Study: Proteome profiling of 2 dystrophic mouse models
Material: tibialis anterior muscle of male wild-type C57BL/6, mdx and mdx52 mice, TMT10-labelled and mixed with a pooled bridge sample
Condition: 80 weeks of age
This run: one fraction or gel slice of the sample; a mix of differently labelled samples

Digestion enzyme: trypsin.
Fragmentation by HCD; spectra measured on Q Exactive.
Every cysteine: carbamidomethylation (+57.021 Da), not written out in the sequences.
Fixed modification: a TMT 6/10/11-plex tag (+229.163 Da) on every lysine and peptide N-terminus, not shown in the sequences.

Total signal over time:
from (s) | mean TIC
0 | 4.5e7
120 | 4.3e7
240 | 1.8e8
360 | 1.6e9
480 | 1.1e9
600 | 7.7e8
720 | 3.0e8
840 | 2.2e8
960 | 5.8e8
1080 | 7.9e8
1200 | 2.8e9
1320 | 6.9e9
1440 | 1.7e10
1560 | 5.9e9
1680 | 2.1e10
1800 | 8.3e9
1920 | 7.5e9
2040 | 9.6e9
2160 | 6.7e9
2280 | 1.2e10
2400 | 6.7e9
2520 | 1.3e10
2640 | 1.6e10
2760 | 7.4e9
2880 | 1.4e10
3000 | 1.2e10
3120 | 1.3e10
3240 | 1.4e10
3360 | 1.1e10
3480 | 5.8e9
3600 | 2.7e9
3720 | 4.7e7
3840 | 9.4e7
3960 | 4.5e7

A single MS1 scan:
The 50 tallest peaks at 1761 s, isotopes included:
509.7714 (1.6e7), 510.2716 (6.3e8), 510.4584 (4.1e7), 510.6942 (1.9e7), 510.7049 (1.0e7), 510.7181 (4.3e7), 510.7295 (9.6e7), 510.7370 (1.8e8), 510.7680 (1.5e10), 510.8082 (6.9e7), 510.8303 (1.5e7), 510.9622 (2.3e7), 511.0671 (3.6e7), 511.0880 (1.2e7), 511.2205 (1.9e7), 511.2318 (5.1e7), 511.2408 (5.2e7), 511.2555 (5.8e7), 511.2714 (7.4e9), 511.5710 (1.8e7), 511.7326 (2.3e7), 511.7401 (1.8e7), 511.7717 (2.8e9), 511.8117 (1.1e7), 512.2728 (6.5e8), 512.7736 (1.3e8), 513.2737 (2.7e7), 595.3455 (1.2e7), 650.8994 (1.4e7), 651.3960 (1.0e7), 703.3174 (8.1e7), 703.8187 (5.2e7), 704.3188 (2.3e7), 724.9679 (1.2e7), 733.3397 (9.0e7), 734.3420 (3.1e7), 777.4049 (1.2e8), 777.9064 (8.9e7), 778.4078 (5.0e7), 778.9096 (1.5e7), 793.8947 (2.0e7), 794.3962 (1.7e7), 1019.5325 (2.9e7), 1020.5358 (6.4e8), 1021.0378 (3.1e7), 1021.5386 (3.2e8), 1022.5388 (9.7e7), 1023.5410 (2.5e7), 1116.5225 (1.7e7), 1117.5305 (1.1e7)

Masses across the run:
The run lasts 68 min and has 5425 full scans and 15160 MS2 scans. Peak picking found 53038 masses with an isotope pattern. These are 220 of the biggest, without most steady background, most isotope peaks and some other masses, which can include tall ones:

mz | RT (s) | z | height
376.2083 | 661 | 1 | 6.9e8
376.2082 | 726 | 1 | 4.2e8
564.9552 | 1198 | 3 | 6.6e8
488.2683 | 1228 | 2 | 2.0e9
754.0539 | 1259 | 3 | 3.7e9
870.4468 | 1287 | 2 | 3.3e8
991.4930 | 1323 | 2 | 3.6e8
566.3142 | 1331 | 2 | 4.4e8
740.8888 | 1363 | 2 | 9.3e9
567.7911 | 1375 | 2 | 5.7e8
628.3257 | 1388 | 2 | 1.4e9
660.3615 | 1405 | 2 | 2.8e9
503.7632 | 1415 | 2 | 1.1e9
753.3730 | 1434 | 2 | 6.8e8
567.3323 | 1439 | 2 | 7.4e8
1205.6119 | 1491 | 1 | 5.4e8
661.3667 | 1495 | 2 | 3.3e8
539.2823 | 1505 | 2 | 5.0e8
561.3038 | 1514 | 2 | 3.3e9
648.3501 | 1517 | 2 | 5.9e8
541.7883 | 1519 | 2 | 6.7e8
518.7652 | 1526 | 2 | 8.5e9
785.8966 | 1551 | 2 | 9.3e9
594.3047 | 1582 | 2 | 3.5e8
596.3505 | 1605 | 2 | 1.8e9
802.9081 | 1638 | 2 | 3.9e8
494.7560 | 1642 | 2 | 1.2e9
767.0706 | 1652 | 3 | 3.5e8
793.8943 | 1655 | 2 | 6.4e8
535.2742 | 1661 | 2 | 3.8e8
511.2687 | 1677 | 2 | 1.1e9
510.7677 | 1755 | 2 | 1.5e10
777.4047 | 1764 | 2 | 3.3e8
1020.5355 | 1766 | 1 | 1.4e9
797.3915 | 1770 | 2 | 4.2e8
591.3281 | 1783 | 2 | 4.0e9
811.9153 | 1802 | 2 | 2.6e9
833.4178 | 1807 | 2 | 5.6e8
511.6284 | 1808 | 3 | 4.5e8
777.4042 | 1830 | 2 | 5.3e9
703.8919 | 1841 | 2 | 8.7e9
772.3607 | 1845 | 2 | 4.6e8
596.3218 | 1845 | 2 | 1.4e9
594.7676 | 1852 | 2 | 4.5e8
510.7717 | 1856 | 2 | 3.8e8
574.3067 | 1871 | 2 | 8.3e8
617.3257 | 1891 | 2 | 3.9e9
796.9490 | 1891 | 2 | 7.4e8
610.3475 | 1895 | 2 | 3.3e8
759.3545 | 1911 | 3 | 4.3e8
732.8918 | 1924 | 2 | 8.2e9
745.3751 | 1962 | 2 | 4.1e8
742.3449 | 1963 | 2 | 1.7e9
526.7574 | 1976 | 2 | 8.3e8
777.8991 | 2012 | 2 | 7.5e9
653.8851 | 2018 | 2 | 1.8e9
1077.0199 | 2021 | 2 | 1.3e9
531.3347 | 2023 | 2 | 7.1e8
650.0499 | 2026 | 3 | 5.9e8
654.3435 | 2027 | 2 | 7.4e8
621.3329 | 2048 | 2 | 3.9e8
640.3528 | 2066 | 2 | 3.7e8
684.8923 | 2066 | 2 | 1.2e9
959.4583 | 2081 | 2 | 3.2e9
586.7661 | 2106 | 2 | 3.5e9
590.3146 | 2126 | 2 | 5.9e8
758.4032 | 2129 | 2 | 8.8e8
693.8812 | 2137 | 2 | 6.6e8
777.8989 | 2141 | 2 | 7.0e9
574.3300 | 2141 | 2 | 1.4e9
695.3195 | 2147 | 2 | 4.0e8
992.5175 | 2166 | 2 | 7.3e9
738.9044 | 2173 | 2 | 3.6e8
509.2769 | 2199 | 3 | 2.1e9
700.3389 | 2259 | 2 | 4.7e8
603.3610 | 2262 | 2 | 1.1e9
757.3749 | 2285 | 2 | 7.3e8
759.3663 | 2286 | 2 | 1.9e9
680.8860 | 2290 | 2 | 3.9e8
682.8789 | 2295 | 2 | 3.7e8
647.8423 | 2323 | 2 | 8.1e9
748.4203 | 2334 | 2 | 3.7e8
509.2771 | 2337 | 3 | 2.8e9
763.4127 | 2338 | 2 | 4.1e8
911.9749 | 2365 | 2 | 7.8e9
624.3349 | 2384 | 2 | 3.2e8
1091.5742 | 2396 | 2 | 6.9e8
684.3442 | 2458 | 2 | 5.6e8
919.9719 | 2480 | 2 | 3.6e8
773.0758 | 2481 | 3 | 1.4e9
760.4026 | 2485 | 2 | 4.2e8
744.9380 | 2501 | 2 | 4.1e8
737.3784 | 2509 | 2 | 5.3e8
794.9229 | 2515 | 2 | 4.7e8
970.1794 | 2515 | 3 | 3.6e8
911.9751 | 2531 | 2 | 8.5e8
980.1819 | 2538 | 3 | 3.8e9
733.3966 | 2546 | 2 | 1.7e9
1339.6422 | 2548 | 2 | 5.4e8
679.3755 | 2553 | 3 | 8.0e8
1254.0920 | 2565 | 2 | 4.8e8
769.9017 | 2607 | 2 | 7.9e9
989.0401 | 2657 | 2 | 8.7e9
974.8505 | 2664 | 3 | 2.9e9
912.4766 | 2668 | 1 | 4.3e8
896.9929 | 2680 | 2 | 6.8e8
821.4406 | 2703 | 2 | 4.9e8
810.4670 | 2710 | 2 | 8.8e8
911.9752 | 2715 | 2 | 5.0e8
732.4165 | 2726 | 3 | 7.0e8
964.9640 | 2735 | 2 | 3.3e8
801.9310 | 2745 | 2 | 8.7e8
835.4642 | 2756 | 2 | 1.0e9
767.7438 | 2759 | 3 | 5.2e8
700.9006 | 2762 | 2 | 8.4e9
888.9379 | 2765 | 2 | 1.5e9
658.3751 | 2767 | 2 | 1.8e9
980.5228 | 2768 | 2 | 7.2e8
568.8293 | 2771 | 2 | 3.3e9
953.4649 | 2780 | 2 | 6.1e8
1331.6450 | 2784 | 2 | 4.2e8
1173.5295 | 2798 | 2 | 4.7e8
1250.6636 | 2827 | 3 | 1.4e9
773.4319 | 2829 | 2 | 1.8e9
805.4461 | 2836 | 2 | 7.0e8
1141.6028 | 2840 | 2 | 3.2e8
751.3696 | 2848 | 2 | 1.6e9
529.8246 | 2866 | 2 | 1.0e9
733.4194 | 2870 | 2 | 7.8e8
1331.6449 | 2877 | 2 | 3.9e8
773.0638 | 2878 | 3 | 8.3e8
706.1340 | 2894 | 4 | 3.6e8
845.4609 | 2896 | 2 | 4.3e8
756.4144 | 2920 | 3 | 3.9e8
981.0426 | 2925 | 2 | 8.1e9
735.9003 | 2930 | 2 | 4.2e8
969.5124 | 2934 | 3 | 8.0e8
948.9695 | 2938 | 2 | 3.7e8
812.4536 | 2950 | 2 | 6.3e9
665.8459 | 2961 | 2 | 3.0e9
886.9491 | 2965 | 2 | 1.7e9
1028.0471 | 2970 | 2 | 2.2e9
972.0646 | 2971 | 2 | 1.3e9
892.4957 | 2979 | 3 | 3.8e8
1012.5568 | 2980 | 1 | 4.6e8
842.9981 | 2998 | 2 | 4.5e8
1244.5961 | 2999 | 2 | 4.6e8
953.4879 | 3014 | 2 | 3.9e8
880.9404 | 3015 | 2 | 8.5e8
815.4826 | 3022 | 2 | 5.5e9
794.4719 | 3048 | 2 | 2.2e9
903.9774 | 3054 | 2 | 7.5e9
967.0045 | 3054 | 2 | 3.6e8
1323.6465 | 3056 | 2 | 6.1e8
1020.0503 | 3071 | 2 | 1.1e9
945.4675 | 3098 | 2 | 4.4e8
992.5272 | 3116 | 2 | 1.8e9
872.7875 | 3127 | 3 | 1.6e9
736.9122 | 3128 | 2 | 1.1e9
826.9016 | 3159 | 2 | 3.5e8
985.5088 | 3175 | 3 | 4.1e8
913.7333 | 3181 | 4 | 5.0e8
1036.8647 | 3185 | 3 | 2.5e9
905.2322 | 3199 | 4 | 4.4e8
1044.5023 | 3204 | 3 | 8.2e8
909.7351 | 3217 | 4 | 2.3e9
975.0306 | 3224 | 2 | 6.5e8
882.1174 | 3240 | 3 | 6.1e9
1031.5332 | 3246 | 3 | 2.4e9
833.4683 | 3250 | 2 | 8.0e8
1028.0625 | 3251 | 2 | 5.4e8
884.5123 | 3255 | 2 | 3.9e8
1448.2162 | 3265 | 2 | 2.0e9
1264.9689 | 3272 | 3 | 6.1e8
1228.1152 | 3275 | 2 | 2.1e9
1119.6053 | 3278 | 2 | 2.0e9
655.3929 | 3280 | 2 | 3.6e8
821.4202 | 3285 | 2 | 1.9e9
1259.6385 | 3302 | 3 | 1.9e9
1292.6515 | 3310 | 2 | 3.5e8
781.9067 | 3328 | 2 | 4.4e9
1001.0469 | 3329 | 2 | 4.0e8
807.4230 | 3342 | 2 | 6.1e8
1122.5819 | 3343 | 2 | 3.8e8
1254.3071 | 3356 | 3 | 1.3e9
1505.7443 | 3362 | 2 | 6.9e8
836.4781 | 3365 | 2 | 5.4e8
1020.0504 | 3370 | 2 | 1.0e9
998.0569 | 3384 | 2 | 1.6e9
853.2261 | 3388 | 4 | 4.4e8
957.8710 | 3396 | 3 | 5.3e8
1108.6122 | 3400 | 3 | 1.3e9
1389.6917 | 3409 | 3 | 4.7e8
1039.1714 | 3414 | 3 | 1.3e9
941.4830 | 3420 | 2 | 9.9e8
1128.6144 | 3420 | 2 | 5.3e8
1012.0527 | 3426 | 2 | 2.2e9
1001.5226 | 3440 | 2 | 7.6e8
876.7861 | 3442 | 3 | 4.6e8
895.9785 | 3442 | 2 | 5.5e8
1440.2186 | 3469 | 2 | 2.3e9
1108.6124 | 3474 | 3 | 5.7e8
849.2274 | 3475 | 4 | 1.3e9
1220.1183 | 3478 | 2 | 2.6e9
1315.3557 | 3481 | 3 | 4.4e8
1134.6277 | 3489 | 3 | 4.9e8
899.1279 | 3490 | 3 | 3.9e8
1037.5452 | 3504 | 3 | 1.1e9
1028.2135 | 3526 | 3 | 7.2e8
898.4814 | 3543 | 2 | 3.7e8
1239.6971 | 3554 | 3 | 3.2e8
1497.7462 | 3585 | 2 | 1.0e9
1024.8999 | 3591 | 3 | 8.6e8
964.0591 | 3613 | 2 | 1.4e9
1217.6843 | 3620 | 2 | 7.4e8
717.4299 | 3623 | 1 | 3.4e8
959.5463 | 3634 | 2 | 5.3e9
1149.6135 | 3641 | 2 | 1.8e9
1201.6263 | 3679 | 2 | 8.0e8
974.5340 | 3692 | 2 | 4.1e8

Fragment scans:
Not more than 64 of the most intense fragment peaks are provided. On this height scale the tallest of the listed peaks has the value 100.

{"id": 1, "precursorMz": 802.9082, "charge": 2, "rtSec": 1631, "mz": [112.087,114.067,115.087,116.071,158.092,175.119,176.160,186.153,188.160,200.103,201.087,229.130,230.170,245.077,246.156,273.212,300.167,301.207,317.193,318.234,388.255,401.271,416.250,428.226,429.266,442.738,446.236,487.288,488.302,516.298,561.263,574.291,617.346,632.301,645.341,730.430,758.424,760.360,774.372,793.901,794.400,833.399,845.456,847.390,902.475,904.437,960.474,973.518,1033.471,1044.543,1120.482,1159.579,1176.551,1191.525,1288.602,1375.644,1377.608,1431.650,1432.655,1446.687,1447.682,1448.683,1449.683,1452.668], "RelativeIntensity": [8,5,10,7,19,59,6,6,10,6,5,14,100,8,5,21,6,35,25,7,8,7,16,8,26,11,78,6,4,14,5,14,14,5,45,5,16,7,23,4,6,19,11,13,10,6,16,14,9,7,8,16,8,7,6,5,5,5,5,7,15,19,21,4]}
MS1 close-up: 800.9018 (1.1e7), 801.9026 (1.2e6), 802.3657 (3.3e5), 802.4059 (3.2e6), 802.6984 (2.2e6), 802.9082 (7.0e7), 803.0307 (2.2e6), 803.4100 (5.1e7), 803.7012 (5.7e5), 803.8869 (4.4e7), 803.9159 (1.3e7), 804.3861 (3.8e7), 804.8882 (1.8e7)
Labelled peaks:
112.09: imm R-NH3
158.09: y1-NH3
175.12: y1
200.10: int GAA
201.09: int EA
229.13: y2-NH3
230.17: tag ion
245.08: int DE
246.16: y2
273.21: a1
300.17: y3-NH3
301.21: b1
317.19: y3
401.27: a2
428.23: y4-H2O
429.27: b2
446.24: y4
488.30: a3
516.30: b3
561.26: y5
617.35: a4
632.30: y6
645.34: b4
730.43: a5
758.42: b5
760.36: y8
793.90: precursor-H2O^2
794.40: precursor-NH3^2
845.46: b6
847.39: y9
902.48: b7
960.47: y10
973.52: b8
1044.54: b9
1159.58: b10
1176.55: y12
Best candidate: AQSELSGAADEAAR (prob. 99%)
From: ATP synthase F(1) complex subunit delta, mitochondrial (Atp5f1d, Q9D3D9)
Probably mixed in: WASSGDAEAQAER (2+), giving b2 487.29, y5 574.29, y7 774.37, b6 833.40, b7 904.44, y11 1120.48, y12 1191.53, b12 1432.66

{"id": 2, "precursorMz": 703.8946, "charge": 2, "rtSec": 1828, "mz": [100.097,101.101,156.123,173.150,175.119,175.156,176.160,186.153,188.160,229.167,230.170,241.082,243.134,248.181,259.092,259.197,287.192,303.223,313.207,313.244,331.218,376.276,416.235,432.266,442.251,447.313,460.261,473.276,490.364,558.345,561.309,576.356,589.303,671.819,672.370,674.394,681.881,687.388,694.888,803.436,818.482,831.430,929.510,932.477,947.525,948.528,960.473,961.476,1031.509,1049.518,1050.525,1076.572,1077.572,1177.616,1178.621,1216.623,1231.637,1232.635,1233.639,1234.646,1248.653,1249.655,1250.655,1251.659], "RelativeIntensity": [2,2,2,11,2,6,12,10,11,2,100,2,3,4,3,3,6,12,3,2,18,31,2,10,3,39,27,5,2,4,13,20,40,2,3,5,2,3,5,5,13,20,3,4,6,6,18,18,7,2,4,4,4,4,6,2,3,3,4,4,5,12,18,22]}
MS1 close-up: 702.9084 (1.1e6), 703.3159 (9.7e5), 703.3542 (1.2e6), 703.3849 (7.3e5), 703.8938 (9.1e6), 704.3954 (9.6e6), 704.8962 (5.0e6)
Labelled peaks:
230.17: tag ion
241.08: int EE-H2O
243.13: int EL
259.09: int EE
303.22: a1
331.22: b1
376.28: y1
432.27: a2
442.25: b2-H2O
447.31: y2
460.26: b2
558.35: y3-H2O
561.31: a3
576.36: y3
589.30: b3
687.39: y4-H2O
694.89: precursor-H2O^2
803.44: a5
818.48: y5
831.43: b5
929.51: y6-H2O
932.48: a6
947.53: y6
948.53: y6 isotope
960.47: b6
961.48: b6 isotope
1031.51: b7
1076.57: y7
1077.57: y7 isotope
Best candidate: TEELEEAK (prob. 99%)
From: Myosin-4 (Myh4, Q5SX39) (or a close relative)

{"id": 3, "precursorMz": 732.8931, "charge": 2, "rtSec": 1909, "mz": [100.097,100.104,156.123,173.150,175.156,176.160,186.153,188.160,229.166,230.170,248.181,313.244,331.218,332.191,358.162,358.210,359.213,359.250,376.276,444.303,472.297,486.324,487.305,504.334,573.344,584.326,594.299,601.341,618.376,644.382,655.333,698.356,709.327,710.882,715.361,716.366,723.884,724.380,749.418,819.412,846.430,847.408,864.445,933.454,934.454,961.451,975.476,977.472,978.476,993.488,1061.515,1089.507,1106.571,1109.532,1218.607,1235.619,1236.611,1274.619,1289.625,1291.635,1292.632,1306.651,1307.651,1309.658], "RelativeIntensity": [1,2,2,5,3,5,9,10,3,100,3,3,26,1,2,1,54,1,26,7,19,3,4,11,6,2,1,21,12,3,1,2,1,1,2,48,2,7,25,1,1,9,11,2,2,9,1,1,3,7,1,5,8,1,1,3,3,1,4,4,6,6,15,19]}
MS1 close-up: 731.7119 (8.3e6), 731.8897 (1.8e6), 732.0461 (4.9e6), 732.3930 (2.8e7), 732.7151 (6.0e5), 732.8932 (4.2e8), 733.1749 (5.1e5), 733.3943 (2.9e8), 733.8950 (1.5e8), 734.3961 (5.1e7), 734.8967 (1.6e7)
Labelled peaks:
230.17: tag ion
331.22: a1
358.16: int LED
359.21: b1
359.25: y1-NH3
376.28: y1
444.30: a2
472.30: b2
486.32: y2-H2O
487.31: y2-NH3
504.33: y2
573.34: a3
601.34: b3
618.38: y3
698.36: b4-H2O
716.37: b4
723.88: precursor-H2O^2
724.38: precursor-NH3^2
749.42: y4
819.41: a5
846.43: y5-H2O
847.41: b5
864.45: y5
933.45: a6
934.45: a6 isotope
961.45: b6
975.48: y6-H2O
993.49: y6
1061.52: a7
1089.51: b7
1106.57: y7
Best candidate: ELEDMNQK (prob. 99%)
From: Troponin I, fast skeletal muscle (Tnni2, P13412)

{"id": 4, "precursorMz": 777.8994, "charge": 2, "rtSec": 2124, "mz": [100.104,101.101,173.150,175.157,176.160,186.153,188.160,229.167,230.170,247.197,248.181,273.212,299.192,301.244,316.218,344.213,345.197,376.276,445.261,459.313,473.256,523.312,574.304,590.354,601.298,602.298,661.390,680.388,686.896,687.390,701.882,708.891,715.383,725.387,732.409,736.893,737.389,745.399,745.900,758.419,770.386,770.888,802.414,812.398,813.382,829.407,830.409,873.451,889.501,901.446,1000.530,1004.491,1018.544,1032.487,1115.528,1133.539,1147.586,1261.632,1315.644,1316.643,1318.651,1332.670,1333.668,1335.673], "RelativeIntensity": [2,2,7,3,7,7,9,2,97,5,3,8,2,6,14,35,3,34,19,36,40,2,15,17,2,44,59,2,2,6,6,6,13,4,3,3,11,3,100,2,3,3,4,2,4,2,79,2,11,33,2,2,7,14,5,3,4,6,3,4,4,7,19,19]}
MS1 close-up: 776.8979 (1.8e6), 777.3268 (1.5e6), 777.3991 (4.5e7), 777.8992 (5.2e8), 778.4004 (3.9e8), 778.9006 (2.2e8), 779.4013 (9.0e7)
Labelled peaks:
230.17: tag ion
316.22: a1
344.21: b1
376.28: y1
445.26: a2
459.31: y2-CH4SO
473.26: b2
523.31: y2
574.30: a3
590.35: y3-CH4SO
602.30: b3
661.39: y4-CH4SO
687.39: a4
715.38: b4
725.39: y4
745.90: precursor-CH4SO^2
802.41: a5
812.40: b5-H2O
813.38: b5-NH3
830.41: b5
873.45: a6
889.50: y6-CH4SO
901.45: b6
1004.49: a7
1018.54: y7-CH4SO
1032.49: b7
1115.53: b8-CH4SO
1147.59: y8-CH4SO
Best candidate: NEELDAMM[Oxidation]K (prob. 99%)
From: Myosin regulatory light chain 11 (Myl11, P97457)

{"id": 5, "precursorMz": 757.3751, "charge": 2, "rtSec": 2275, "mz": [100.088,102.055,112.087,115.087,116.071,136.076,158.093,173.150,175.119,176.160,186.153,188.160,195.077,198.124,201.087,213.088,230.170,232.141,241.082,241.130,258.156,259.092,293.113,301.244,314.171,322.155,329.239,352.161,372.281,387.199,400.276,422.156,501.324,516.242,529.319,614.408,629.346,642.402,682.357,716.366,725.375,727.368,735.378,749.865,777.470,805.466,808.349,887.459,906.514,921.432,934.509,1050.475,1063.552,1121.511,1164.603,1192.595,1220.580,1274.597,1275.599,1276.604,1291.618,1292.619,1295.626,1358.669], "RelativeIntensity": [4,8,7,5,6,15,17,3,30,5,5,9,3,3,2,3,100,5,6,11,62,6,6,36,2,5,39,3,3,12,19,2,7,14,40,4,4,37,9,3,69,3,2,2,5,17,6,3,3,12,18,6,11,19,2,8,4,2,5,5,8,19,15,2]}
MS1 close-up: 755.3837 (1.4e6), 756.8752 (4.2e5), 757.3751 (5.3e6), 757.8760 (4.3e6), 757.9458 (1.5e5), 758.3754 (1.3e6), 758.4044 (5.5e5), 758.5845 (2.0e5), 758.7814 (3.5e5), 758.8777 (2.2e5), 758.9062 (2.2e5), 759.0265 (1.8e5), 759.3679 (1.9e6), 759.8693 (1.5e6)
Labelled peaks:
102.06: imm E
112.09: imm R-NH3
136.08: imm Y
158.09: y1-NH3
175.12: y1
230.17: tag ion
258.16: y2-CH4SO
301.24: a1
314.17: int AEL
322.16: y2
329.24: b1
372.28: a2
387.20: y3-CH4SO
400.28: b2
422.16: int YEE
501.32: a3
516.24: y4-CH4SO
529.32: b3
614.41: a4
642.40: b4
725.38: precursor-CH4SO^2
777.47: a5
805.47: b5
808.35: y6-CH4SO
906.51: a6
921.43: y7-CH4SO
934.51: b6
1050.48: y8-CH4SO
1063.55: b7
1121.51: y9-CH4SO
1164.60: a8
1192.60: b8
Best candidate: VAELYEEEM[Oxidation]R (prob. 99%)
From: Desmin (Des, P31001)

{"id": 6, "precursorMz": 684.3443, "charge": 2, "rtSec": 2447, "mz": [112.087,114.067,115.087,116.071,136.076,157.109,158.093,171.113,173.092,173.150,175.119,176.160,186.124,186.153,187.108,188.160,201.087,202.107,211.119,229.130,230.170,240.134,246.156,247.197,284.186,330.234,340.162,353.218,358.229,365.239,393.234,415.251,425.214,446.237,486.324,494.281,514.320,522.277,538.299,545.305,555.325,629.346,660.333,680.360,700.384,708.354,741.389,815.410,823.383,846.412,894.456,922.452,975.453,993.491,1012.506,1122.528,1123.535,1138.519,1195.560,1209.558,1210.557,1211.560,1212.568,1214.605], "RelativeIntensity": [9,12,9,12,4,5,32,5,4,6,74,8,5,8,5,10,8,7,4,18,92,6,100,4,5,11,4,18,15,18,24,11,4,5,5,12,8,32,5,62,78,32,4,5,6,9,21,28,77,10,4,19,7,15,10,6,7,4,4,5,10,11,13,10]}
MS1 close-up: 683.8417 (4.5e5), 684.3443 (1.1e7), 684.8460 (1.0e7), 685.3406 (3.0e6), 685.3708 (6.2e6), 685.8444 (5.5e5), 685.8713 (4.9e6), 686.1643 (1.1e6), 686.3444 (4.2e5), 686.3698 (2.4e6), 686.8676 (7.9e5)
Labelled peaks:
112.09: imm R-NH3
136.08: imm Y
157.11: y1-H2O
158.09: y1-NH3
171.11: int VA
173.09: int AE-CO
175.12: y1
201.09: int AE
229.13: y2-NH3
230.17: tag ion
246.16: y2
365.24: a1
393.23: b1
446.24: y4
494.28: a2
522.28: b2
545.31: y5
660.33: y6
680.36: a3
708.35: b3
823.38: b4
846.41: y7
894.46: a5
922.45: b5
975.45: y8
993.49: b6
1122.53: b7
1123.54: b7 isotope
Best candidate: YEWDVAEAR (prob. 99%)
From: Elongation factor 2 (Eef2, P58252)

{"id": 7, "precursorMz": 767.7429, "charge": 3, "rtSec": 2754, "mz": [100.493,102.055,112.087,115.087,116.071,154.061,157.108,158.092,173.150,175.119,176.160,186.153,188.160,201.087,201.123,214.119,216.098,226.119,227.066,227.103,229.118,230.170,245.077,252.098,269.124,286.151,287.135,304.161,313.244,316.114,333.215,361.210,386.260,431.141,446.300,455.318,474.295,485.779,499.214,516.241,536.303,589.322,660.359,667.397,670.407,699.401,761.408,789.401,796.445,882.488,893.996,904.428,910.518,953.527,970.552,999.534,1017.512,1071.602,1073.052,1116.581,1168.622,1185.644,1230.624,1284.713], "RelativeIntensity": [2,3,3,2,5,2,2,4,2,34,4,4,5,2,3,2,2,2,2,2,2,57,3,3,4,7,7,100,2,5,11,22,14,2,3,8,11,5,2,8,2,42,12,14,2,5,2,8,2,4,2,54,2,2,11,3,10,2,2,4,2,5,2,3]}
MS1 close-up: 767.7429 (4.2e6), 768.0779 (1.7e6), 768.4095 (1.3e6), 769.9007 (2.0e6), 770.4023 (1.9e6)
Labelled peaks:
102.06: imm E
112.09: imm R-NH3
157.11: y1-H2O
158.09: y1-NH3
175.12: y1
201.09: int AE
201.12: int LD-CO
214.12: int VN
216.10: int NT
227.07: int ED-H2O
229.12: int LD
230.17: tag ion
245.08: int ED
286.15: y2-H2O
287.14: y2-NH3
304.16: y2
316.11: int DAE
333.22: a1
361.21: b1
431.14: int DAED
446.30: a2
455.32: int PK
474.30: b2
485.78: y6^2
499.21: y4-NH3
516.24: y4
536.30: y7^2
589.32: b3
660.36: b4
667.40: int PKPD
670.41: int NTPK
699.40: y10^2
761.41: a5
789.40: b5
796.45: int PKPDE
904.43: b6
953.53: y6-NH3
970.55: y6
999.53: b14^2
1017.51: b7
1071.60: y7
1116.58: b8
1168.62: y8-NH3
1185.64: y8
1230.62: b9
1284.71: y9
Best candidate: MLDAEDIVNTPKPDER (prob. 99%)
From: Alpha-actinin-2 (Actn2, Q9JI91)

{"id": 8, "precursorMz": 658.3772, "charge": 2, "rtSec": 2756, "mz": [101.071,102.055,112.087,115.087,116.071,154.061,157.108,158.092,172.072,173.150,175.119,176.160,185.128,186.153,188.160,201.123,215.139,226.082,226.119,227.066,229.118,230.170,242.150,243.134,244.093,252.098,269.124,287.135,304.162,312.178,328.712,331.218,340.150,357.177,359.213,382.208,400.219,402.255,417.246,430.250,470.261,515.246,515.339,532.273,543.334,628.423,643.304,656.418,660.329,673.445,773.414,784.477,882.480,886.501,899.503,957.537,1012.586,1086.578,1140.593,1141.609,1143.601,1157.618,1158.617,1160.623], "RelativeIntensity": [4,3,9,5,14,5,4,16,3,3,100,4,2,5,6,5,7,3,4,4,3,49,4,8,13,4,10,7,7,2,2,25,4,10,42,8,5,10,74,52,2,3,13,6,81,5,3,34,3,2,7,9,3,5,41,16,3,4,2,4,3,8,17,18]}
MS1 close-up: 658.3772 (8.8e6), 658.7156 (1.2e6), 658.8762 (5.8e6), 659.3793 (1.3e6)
Labelled peaks:
101.07: imm Q
102.06: imm E
112.09: imm R-NH3
157.11: y1-H2O
158.09: y1-NH3
175.12: y1
185.13: int AL
201.12: int DL-CO
215.14: int LE-CO
229.12: int DL
230.17: tag ion
242.15: int IQ
243.13: int LE
244.09: int QD
287.14: y2-NH3
304.16: y2
331.22: a1
357.18: int IQD
359.21: b1
400.22: y3-NH3
402.26: a2
417.25: y3
430.25: b2
470.26: int LIQD
515.25: y4-NH3
515.34: a3
532.27: y4
543.33: b3
628.42: a4
643.30: y5-NH3
656.42: b4
660.33: y5
773.41: y6
784.48: b5
882.48: b6-NH3
886.50: y7
899.50: b6
957.54: y8
1012.59: b7
Best candidate: EALIQDLER (prob. 99%)
From: Myotilin (Myot, Q9JIF9)

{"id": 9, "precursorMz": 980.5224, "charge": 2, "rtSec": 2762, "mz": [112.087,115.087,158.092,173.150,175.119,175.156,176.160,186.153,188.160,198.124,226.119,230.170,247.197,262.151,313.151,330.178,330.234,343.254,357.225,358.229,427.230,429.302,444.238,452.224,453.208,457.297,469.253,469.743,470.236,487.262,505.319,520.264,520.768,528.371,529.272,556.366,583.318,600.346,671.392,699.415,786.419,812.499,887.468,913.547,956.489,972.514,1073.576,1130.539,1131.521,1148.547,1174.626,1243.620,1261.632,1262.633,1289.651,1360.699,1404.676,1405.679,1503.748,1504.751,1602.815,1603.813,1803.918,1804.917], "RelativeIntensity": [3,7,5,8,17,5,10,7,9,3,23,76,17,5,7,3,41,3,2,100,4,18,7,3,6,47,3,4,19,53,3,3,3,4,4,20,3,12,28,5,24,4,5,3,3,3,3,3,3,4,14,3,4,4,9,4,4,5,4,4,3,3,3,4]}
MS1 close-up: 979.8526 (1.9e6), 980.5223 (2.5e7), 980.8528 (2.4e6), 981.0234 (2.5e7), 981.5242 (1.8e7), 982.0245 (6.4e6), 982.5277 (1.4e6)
Labelled peaks:
112.09: imm R-NH3
158.09: y1-NH3
175.12: y1
198.12: int PQ-CO
226.12: int PQ
230.17: tag ion
262.15: y2
313.15: int PQS
330.23: a1
358.23: b1
429.30: a2
457.30: b2
469.25: y4-H2O
470.24: y4-NH3
487.26: y4
528.37: a3
556.37: b3
583.32: y5-NH3
600.35: y5
671.39: b4
699.42: y6
786.42: b5
812.50: y7
887.47: b6
913.55: y8
1073.58: y9
1130.54: b8-H2O
1131.52: b8-NH3
1148.55: b8
1174.63: y10
1243.62: b9-H2O
1261.63: b9
1262.63: b9 isotope
1289.65: y11
1360.70: b10
1404.68: y12
1405.68: y12 isotope
1503.75: y13
1504.75: y13 isotope
1602.82: y14
1603.81: y14 isotope
Best candidate: QVVDDTCTLVIPQSR (prob. 99%)
From: Titin (Ttn, A2ASS6)

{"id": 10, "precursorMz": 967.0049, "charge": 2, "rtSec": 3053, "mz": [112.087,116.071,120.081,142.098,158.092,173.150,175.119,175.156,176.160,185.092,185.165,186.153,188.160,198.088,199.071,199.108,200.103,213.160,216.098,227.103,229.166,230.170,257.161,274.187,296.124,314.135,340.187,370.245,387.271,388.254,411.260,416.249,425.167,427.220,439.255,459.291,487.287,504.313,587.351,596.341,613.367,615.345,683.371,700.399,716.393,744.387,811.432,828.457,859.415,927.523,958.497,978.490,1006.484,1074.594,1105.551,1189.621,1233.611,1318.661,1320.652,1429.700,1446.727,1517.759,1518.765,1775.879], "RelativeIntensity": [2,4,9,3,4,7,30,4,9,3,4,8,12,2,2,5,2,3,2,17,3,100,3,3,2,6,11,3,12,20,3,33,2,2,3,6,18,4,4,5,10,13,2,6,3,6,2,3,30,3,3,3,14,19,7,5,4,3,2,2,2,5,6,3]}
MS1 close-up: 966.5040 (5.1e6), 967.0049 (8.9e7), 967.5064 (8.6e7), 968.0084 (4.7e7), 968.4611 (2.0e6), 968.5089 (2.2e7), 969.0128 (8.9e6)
Labelled peaks:
112.09: imm R-NH3
120.08: imm F
158.09: y1-NH3
175.12: y1
185.09: int SP
185.17: int LV-CO
198.09: int QS-H2O
199.11: int PE-CO
200.10: int AQ
213.16: int LV
216.10: int QS
227.10: int PE
230.17: tag ion
257.16: y2-NH3
274.19: y2
296.12: int SPE-H2O
314.14: int SPE
340.19: int PEL
370.25: y3-NH3
387.27: y3
388.25: a1
416.25: b1
427.22: int SPEL
439.26: int PELV
459.29: a2
487.29: b2
587.35: a3
596.34: y5-NH3
613.37: y5
615.35: b3
683.37: y6-NH3
700.40: y6
716.39: a4
744.39: b4
811.43: y7-NH3
828.46: y7
859.42: b5
927.52: y8
958.50: precursor-NH3^2
978.49: a6
1006.48: b6
1074.59: y9
1105.55: b7
1189.62: y10
1233.61: b8
1318.66: y11
1320.65: b9
1429.70: y12-NH3
1446.73: y12
1517.76: y13
1518.77: y13 isotope
Best candidate: WAQEDFVQSPELVR (prob. 99%)
From: Ryanodine receptor 1 (Ryr1, E9PZQ0)

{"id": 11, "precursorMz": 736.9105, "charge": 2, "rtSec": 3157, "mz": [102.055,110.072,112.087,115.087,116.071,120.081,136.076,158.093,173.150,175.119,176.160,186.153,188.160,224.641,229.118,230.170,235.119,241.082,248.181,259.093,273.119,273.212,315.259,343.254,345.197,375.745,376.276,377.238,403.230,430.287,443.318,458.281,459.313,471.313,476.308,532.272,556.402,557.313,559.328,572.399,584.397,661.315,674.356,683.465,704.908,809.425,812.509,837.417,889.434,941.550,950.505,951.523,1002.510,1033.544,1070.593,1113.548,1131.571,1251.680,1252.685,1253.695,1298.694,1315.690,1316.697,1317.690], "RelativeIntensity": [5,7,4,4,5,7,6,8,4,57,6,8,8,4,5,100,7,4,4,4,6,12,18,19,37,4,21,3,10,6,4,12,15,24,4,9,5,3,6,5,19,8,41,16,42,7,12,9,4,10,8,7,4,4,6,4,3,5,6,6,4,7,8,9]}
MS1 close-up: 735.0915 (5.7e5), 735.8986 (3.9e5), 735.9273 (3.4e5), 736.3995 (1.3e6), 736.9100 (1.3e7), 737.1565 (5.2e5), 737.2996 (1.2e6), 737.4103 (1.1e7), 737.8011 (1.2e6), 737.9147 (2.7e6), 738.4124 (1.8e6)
Labelled peaks:
102.06: imm E
112.09: imm R-NH3
158.09: y1-NH3
175.12: y1
230.17: tag ion
273.12: y2-NH3
315.26: a1
343.25: b1
403.23: y3
443.32: a2
471.31: b2
532.27: y4
556.40: a3
584.40: b3
661.32: y5
683.47: b4
812.51: b5
889.43: y7
941.55: b6
1002.51: y8
1070.59: b7
1113.55: y9-NH3
1298.69: b9
Best candidate: IQLVEEELDR (prob. 99%)
From: Tropomyosin alpha-1 chain (Tpm1, P58771) (or a close relative)

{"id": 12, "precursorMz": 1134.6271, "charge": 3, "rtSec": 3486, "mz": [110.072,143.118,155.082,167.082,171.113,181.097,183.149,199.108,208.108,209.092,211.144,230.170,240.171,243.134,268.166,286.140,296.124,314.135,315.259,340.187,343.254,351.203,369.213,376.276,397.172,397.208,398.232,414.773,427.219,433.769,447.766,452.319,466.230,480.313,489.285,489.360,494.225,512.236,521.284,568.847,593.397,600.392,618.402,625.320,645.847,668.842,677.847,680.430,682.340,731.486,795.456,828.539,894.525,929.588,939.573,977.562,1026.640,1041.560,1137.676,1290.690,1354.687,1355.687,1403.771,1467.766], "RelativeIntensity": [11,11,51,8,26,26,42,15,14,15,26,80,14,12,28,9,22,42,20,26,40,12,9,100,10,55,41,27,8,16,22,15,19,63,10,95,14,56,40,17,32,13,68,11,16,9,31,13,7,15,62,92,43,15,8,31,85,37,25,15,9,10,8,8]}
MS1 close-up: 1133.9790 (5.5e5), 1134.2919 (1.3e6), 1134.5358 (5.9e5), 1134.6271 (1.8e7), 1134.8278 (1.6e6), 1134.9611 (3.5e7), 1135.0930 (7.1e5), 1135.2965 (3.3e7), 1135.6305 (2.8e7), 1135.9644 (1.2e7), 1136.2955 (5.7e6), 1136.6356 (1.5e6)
Labelled peaks:
110.07: imm H
143.12: int GL-CO
155.08: int PG
171.11: int GL
181.10: int PT-H2O
183.15: int LP-CO
199.11: int PT
211.14: int LP
230.17: tag ion
243.13: int LE
268.17: int LPG
286.14: int DLG
296.12: int PTD-H2O
314.14: int PTD
315.26: a1
340.19: int PLE
343.25: b1
376.28: y1
397.21: int PGLE
398.23: b5^2
414.77: y5^2
427.22: int PTDL
447.77: b6^2
452.32: a2
480.31: b2
489.36: y2
512.24: int PGLED
521.28: b7^2
568.85: y8-H2O^2
593.40: b3
600.39: y3-H2O
618.40: y3
625.32: int PGLEDL
668.84: b10-H2O^2
677.85: b10^2
680.43: b4
731.49: y4
795.46: b5
828.54: y5
894.53: b6
929.59: y6
977.56: b7-CH4SO
1026.64: y7
1041.56: b7
1137.68: y8-NH3
1290.69: b10-CH4SO
1354.69: b10
1355.69: b10 isotope
1403.77: b11-CH4SO
1467.77: b11
Best candidate: IHISDVM[Oxidation]PTDLPGLEDLGVQPTPLELK (prob. 99%)
From: NADH dehydrogenase [ubiquinone] 1 alpha subcomplex subunit 9, mitochondrial (Ndufa9, Q9DC69)

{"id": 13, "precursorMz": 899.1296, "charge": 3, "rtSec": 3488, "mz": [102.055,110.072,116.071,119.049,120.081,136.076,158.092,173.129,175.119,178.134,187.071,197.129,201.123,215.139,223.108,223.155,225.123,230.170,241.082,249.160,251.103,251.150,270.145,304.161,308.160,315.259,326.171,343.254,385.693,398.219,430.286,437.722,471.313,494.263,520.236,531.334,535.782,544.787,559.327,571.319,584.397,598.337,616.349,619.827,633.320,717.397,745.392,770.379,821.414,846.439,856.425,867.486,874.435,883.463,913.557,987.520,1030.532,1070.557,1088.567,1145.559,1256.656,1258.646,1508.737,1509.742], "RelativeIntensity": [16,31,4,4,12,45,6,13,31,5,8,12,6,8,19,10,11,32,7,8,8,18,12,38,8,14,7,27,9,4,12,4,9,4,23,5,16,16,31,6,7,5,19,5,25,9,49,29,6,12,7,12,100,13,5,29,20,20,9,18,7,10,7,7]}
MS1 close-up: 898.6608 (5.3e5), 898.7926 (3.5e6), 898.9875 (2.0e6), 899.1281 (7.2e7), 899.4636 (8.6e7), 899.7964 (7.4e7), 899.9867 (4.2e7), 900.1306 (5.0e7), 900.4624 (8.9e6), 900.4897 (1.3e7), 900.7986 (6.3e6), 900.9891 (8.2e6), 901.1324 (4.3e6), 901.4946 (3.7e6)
Labelled peaks:
102.06: imm E
110.07: imm H
120.08: imm F
136.08: imm Y
158.09: y1-NH3
173.13: int TV-CO
175.12: y1
187.07: int EG
197.13: int LT-H2O
201.12: int TV
215.14: int LT
223.11: int SY-CO
223.16: int LH-CO
230.17: tag ion
251.10: int SY
251.15: int LH
304.16: y2
308.16: y5-H2O^2
315.26: a1
343.25: b1
385.69: y6^2
398.22: int FLH
430.29: b2
520.24: y4
531.33: a3
559.33: b3
598.34: b4-H2O
616.35: b4
633.32: y5
717.40: a5
745.39: b5
770.38: y6
846.44: a6
856.43: b6-H2O
874.44: b6
883.46: y7
987.52: b7
1030.53: y8
1070.56: b8-H2O
1088.57: b8
1145.56: y9
1256.66: b10-H2O
1258.65: y10
1508.74: y12
1509.74: y12 isotope
Best candidate: ISEGEELTVSYIDFLHLSEER (prob. 99%)
From: Histone-lysine N-methyltransferase Smyd1 (Smyd1, P97443)

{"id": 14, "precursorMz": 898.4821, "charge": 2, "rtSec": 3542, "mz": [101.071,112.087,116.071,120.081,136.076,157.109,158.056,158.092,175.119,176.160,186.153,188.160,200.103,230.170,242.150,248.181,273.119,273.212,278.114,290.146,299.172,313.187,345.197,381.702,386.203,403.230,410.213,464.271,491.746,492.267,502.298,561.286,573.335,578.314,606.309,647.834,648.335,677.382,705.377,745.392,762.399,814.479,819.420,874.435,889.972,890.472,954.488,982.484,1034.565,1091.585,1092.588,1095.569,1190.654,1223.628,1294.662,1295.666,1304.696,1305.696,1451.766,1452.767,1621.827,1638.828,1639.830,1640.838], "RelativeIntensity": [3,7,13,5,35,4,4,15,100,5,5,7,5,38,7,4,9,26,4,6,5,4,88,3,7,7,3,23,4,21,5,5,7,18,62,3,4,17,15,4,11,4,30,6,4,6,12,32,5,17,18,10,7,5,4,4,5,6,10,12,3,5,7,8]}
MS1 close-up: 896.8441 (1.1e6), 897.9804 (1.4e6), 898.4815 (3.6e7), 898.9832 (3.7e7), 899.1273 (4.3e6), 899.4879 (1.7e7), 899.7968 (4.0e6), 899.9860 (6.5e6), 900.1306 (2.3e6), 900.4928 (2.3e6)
Labelled peaks:
101.07: imm Q
112.09: imm R-NH3
120.08: imm F
136.08: imm Y
157.11: y1-H2O
158.09: y1-NH3
175.12: y1
200.10: int QA
230.17: tag ion
242.15: int IQ
273.12: y2-NH3
278.11: int GGY
290.15: y2
299.17: int QAV
313.19: int IQA
345.20: b1
386.20: y3-NH3
403.23: y3
464.27: a2
492.27: b2
502.30: y4
573.34: y5
578.31: a3
606.31: b3
677.38: a4
705.38: b4
762.40: b5
814.48: y7
819.42: b6
889.97: precursor-NH3^2
890.47: precursor-NH3^2 isotope
954.49: a7
982.48: b7
1034.57: y9
1091.59: y10
1092.59: y10 isotope
1095.57: b8
1190.65: y11
1223.63: b9
1294.66: b10
1295.67: b10 isotope
1304.70: y12
1305.70: y12 isotope
1451.77: y13
1452.77: y13 isotope
Best candidate: DFNVGGYIQAVLDR (prob. 99%)
From: Glycogen phosphorylase, muscle form (Pygm, Q9WUB3)

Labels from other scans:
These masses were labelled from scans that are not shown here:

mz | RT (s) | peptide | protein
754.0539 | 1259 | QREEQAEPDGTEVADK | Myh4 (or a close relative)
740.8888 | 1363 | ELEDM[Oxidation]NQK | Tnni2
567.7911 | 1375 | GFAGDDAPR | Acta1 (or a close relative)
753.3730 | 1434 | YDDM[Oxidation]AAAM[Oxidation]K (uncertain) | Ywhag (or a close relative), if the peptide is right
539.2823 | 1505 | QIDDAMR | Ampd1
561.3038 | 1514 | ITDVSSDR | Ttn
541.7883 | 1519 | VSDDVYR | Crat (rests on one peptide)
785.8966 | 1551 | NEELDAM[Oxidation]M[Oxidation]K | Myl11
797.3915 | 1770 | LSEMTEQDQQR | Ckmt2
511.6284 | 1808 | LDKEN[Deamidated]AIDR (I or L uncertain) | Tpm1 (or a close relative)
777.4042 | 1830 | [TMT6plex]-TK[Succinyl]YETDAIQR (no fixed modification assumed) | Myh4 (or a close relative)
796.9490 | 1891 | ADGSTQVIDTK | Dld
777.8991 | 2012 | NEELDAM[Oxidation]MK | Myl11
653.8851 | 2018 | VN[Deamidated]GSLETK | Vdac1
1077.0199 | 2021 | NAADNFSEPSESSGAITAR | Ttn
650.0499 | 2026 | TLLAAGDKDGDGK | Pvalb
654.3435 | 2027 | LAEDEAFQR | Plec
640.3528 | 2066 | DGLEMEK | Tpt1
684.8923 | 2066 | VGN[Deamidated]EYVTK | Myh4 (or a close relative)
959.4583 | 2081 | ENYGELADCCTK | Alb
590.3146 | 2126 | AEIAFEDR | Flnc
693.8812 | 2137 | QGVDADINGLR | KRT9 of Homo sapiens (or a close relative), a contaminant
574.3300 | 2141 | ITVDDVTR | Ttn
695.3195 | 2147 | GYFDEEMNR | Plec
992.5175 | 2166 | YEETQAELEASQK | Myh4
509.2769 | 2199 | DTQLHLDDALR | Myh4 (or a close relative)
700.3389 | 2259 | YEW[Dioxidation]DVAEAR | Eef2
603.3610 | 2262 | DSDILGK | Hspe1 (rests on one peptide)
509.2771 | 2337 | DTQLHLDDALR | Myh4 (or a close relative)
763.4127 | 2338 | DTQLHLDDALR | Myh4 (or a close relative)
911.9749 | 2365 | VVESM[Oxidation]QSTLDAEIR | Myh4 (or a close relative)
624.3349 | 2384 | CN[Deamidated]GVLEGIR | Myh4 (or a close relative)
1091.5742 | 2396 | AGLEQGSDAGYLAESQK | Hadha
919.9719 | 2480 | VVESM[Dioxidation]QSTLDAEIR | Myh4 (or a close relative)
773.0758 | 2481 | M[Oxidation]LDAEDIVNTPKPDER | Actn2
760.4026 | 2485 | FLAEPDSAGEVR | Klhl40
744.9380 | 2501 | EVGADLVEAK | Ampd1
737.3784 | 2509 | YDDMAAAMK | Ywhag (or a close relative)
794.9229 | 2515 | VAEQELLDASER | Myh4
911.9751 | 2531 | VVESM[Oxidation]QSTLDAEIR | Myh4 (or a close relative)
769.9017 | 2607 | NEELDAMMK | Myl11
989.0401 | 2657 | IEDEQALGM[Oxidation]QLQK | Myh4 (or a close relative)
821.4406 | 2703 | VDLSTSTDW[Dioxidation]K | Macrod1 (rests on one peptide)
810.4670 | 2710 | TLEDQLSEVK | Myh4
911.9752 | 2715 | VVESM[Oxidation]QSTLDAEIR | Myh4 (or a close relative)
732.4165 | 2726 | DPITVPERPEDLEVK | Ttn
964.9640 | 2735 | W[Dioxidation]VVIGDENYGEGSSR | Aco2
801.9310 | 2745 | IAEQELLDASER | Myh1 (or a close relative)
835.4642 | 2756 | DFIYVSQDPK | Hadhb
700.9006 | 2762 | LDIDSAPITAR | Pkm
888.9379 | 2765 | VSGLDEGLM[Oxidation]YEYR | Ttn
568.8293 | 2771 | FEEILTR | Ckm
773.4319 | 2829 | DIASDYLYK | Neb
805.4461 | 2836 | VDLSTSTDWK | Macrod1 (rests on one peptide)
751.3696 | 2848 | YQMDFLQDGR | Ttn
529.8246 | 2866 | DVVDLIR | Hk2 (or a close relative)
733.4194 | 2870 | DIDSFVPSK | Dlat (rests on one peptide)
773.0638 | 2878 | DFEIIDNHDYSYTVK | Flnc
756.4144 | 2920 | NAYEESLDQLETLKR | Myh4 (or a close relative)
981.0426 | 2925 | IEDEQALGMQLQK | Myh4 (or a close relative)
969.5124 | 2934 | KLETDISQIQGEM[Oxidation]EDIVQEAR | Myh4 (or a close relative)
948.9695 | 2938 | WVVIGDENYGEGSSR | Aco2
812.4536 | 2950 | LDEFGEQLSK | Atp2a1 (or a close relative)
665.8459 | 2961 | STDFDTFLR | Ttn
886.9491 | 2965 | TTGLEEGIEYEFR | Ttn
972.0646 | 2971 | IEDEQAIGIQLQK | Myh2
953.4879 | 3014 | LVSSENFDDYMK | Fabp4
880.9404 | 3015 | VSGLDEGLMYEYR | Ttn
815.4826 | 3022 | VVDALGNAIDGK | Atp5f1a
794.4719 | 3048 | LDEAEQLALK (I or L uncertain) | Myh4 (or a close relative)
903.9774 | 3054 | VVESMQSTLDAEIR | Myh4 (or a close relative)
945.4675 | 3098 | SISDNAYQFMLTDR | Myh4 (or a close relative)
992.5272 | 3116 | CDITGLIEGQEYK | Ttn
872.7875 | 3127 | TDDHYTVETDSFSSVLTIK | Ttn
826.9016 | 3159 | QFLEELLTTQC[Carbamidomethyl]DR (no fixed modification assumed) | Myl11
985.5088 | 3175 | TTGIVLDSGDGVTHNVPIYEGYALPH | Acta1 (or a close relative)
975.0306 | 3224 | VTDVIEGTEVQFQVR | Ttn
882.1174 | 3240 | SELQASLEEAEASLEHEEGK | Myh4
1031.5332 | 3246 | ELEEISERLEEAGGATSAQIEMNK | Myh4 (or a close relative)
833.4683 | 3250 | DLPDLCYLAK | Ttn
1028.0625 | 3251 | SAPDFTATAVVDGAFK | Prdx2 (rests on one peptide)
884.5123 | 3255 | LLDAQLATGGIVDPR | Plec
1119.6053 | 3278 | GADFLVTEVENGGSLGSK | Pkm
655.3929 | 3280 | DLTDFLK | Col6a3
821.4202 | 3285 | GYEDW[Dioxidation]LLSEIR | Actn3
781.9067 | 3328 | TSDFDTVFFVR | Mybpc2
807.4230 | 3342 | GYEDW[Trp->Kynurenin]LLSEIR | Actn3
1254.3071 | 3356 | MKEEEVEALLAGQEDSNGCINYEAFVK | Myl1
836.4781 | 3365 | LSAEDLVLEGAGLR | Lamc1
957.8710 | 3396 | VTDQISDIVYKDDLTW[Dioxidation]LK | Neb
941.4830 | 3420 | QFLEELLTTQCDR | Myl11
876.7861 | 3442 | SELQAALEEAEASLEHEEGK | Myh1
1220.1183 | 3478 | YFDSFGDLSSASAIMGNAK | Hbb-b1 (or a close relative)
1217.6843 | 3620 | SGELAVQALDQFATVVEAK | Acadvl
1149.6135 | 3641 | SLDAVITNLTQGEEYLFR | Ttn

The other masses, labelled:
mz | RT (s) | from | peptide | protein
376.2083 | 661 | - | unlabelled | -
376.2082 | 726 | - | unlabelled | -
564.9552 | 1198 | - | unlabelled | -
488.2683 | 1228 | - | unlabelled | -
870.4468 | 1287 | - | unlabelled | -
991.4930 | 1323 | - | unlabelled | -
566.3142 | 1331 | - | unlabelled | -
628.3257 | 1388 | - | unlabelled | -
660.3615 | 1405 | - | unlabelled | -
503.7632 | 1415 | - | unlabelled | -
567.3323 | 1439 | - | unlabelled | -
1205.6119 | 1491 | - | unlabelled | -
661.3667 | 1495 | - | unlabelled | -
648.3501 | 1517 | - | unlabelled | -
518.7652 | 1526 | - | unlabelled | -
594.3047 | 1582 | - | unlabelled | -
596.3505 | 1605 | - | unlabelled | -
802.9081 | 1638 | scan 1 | AQSELSGAADEAAR | Atp5f1d
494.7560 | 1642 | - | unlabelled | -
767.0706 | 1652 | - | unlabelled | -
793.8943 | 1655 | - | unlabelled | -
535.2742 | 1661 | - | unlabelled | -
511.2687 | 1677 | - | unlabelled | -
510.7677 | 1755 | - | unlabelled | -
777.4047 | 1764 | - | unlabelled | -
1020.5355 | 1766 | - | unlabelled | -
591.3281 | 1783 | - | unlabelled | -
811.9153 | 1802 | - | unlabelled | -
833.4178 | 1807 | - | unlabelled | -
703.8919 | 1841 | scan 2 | TEELEEAK | Myh4 (or a close relative)
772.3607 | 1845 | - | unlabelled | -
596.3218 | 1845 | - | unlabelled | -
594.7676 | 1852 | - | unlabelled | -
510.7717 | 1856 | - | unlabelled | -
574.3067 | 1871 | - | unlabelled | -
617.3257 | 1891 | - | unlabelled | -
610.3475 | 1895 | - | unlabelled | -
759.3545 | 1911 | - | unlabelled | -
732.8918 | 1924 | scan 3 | ELEDMNQK | Tnni2
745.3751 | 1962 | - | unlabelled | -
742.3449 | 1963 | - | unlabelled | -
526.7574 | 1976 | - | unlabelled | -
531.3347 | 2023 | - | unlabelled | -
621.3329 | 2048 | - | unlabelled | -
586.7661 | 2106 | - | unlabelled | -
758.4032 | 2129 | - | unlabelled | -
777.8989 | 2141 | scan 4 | NEELDAMM[Oxidation]K | Myl11
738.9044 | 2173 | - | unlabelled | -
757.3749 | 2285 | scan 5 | VAELYEEEM[Oxidation]R | Des
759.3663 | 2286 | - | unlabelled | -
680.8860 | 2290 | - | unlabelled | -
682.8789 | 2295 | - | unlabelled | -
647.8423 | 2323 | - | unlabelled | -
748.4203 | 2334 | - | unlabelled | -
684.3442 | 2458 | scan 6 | YEWDVAEAR | Eef2
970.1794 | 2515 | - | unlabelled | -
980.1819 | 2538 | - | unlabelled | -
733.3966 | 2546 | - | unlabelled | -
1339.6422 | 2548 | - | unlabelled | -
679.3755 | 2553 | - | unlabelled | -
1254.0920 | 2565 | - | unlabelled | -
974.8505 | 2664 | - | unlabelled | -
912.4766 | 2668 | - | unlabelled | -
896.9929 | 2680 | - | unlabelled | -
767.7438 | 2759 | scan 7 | MLDAEDIVNTPKPDER | Actn2
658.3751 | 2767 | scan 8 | EALIQDLER | Myot
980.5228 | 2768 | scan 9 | QVVDDTCTLVIPQSR | Ttn
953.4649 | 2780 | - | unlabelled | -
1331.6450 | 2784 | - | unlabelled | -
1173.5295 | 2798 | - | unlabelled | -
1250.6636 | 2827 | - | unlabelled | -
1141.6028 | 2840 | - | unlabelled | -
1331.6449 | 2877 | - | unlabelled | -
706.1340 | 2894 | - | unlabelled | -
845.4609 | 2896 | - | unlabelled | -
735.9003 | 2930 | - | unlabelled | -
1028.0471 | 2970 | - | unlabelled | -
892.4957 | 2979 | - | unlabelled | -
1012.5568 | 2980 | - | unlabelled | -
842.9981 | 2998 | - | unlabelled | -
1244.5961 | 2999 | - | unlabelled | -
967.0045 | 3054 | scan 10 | WAQEDFVQSPELVR | Ryr1
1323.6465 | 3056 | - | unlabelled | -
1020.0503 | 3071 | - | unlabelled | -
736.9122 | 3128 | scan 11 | IQLVEEELDR | Tpm1 (or a close relative)
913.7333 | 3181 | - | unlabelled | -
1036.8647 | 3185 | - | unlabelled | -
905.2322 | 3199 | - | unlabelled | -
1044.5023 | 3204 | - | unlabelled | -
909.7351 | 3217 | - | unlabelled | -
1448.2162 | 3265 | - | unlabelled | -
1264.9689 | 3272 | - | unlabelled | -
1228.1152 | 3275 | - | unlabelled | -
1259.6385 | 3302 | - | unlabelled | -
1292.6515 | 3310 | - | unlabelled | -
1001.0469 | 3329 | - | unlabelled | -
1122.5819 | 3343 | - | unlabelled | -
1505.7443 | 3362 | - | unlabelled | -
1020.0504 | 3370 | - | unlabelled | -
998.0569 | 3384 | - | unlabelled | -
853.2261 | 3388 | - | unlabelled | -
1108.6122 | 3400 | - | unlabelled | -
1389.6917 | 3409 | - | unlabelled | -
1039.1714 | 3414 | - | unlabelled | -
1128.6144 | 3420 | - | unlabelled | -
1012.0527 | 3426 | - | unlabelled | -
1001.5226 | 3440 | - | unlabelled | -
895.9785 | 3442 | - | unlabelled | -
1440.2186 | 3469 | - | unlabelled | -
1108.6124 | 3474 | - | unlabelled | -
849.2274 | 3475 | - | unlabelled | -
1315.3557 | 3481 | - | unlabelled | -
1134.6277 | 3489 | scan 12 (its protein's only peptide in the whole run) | IHISDVM[Oxidation]PTDLPGLEDLGVQPTPLELK | Ndufa9 (rests on one peptide)
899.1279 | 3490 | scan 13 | ISEGEELTVSYIDFLHLSEER | Smyd1
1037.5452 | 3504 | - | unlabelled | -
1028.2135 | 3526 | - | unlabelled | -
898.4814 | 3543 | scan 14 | DFNVGGYIQAVLDR | Pygm
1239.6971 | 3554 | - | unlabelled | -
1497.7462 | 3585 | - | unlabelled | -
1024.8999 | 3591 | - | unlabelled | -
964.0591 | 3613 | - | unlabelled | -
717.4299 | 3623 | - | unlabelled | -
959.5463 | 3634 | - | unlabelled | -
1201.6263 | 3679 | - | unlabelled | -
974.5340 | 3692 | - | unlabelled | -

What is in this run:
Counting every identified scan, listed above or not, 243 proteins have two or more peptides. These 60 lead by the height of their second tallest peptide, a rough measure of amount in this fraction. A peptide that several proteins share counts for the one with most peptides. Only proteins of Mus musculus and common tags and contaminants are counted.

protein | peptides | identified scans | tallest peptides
Myosin-4 (Myh4, Q5SX39) | 99 | 266 | 8.7e9 8.7e9 7.8e9
Actin, alpha skeletal muscle (Acta1, P68134) | 14 | 83 | 1.4e10 7.2e9 1.6e9
Pyruvate kinase PKM (Pkm, P52480) | 9 | 24 | 8.4e9 3.7e9 2.0e9
Titin (Ttn, A2ASS6) | 190 | 255 | 3.3e9 3.0e9 1.8e9
Myosin regulatory light chain 11 (Myl11, P97457) | 11 | 57 | 9.3e9 9.9e8 2.6e8
Filamin-C (Flnc, Q8VHX6) | 8 | 10 | 8.3e8 5.9e8 2.3e8
Nebulin (Neb, A0A571BF58) | 49 | 63 | 1.8e9 5.3e8 3.0e8
Myosin-1 (Myh1, Q5SX40) | 29 | 45 | 8.7e8 4.6e8 2.6e8
Tropomyosin alpha-1 chain (Tpm1, P58771) | 26 | 39 | 1.1e9 4.5e8 2.8e8
AMP deaminase 1 (Ampd1, Q3V1D3) | 4 | 8 | 5.0e8 4.1e8 1.2e7
Plectin (Plec, Q9QXS1) | 25 | 29 | 7.4e8 4.0e8 3.9e8
Sarcoplasmic/endoplasmic reticulum calcium ATPase 1 (Atp2a1, Q8R429) | 14 | 20 | 6.3e9 2.8e8 9.1e7
Glycogen phosphorylase, muscle form (Pygm, Q9WUB3) | 9 | 17 | 3.7e8 2.8e8 1.6e8
Parvalbumin alpha (Pvalb, P32848) | 5 | 10 | 5.9e8 2.5e8 7.7e7
Laminin subunit gamma-1 (Lamc1, P02468) | 6 | 8 | 5.4e8 2.5e8 1.5e8
ATP synthase F(1) complex catalytic subunit beta, mitochondrial (Atp5f1b, P56480) | 6 | 7 | 2.7e8 2.5e8 1.1e8
Obscurin (Obscn, A2AAJ9) | 11 | 11 | 1.7e8 1.6e8 1.0e8
Aconitate hydratase, mitochondrial (Aco2, Q99KI0) | 5 | 9 | 3.7e8 1.6e8 4.4e7
Myosin-binding protein C, fast-type (Mybpc2, Q5XKE0) | 19 | 24 | 4.4e9 1.5e8 6.9e7
Keratin, type I cytoskeletal 9 (KRT9, P35527, Homo sapiens), a common contaminant | 7 | 9 | 6.6e8 1.4e8 1.7e7
Serotransferrin (Tf, Q921I1) | 3 | 8 | 2.5e8 1.4e8 5.6e7
Alpha-actinin-3 (Actn3, O88990) | 20 | 30 | 1.9e9 1.2e8 1.1e8
Dolichyl-diphosphooligosaccharide--protein glycosyltransferase subunit 1 (Rpn1, Q91YQ5) | 3 | 3 | 2.7e8 1.2e8 2.0e7
Histone-lysine N-methyltransferase Smyd1 (Smyd1, P97443) | 2 | 7 | 3.9e8 1.1e8
Prelamin-A/C (Lmna, P48678) | 5 | 6 | 2.8e8 1.0e8 7.0e7
Collagen, type VI, alpha 3 (Col6a3, J3QQ16) | 6 | 9 | 3.6e8 9.9e7 8.3e7
Bisphosphoglycerate mutase (Bpgm, P15327) | 2 | 2 | 1.0e8 9.5e7
Troponin C, skeletal muscle (Tnnc2, P20801) | 5 | 6 | 1.7e8 8.6e7 3.2e7
14-3-3 protein zeta/delta (Ywhaz, P63101) | 2 | 6 | 2.5e8 8.4e7
Calsequestrin-1 (Casq1, O09165) | 6 | 9 | 1.0e8 8.3e7 4.4e7
Desmin (Des, P31001) | 7 | 11 | 7.3e8 7.8e7 6.0e7
Fatty acid-binding protein, adipocyte (Fabp4, P04117) | 2 | 4 | 3.9e8 7.5e7
Beta-enolase (Eno3, P21550) | 11 | 12 | 2.1e8 7.0e7 3.7e7
Carbonic anhydrase 3 (Ca3, P16015) | 2 | 2 | 8.2e7 6.6e7
Creatine kinase M-type (Ckm, P07310) | 14 | 17 | 3.3e9 6.4e7 4.9e7
Troponin I, fast skeletal muscle (Tnni2, P13412) | 4 | 20 | 9.3e9 6.2e7 1.0e7
Tropomyosin beta chain (Tpm2, P58774) | 10 | 12 | 1.1e8 6.2e7 5.4e7
Calumenin (Calu, Q6XLQ8) | 2 | 3 | 1.3e8 6.1e7
ATP synthase F(1) complex subunit alpha, mitochondrial (Atp5f1a, Q03265) | 7 | 11 | 5.5e9 6.0e7 4.9e7
AHNAK nucleoprotein (Ahnak, E9Q616) | 15 | 16 | 6.0e7 5.5e7 3.4e7
26S proteasome regulatory subunit 6A (Psmc3, O88685) | 2 | 3 | 7.2e7 5.4e7
NSFL1 cofactor p47 (Nsfl1c, Q9CZ44) | 2 | 2 | 1.0e8 5.4e7
Fibrillin-1 (Fbn1, Q61554) | 6 | 8 | 7.3e7 5.3e7 4.6e7
Collagen alpha-2(IV) chain (Col4a2, P08122) | 2 | 2 | 1.2e8 5.3e7
Kelch-like protein 40 (Klhl40, Q9D783) | 2 | 8 | 4.2e8 5.2e7
Cytoplasmic dynein 1 heavy chain 1 (Dync1h1, Q9JHU4) | 5 | 6 | 7.4e7 5.2e7 3.9e7
Spectrin beta chain, non-erythrocytic 1 (Sptbn1, Q62261) | 2 | 2 | 6.3e7 5.2e7
Ryanodine receptor 1 (Ryr1, E9PZQ0) | 15 | 18 | 3.6e8 4.7e7 4.4e7
Albumin (Alb, P07724) | 9 | 15 | 3.2e9 4.7e7 3.7e7
Myosin-2 (Myh2, G3UW82) | 6 | 7 | 1.3e9 4.7e7 1.2e7
Importin-7 (Ipo7, Q9EPL8) | 3 | 3 | 7.3e7 4.7e7 2.2e7
Aspartate aminotransferase, cytoplasmic (Got1, P05201) | 2 | 3 | 6.0e7 4.6e7
Myosin light chain 1/3, skeletal muscle isoform (Myl1, P05977) | 6 | 15 | 1.3e9 4.4e7 1.8e7
Sarcalumenin (Srl, Q7TQ48) | 5 | 7 | 8.4e7 4.4e7 1.2e7
Alpha-actinin-2 (Actn2, Q9JI91) | 9 | 15 | 1.4e9 4.3e7 2.3e7
Heterogeneous nuclear ribonucleoprotein A1 (Hnrnpa1, P49312) | 2 | 2 | 1.3e8 4.3e7
Translationally-controlled tumor protein (Tpt1, P63028) | 3 | 3 | 3.7e8 4.2e7 6.3e6
Phosphoglucomutase-1 (Pgm1, Q9D0F9) | 5 | 7 | 5.3e7 4.0e7 1.4e7
Triosephosphate isomerase (Tpi1, P17751) | 3 | 4 | 4.1e7 4.0e7 9.5e6
Myomesin 2 (Myom2, Q14BI5) | 11 | 13 | 4.2e7 3.9e7 1.6e7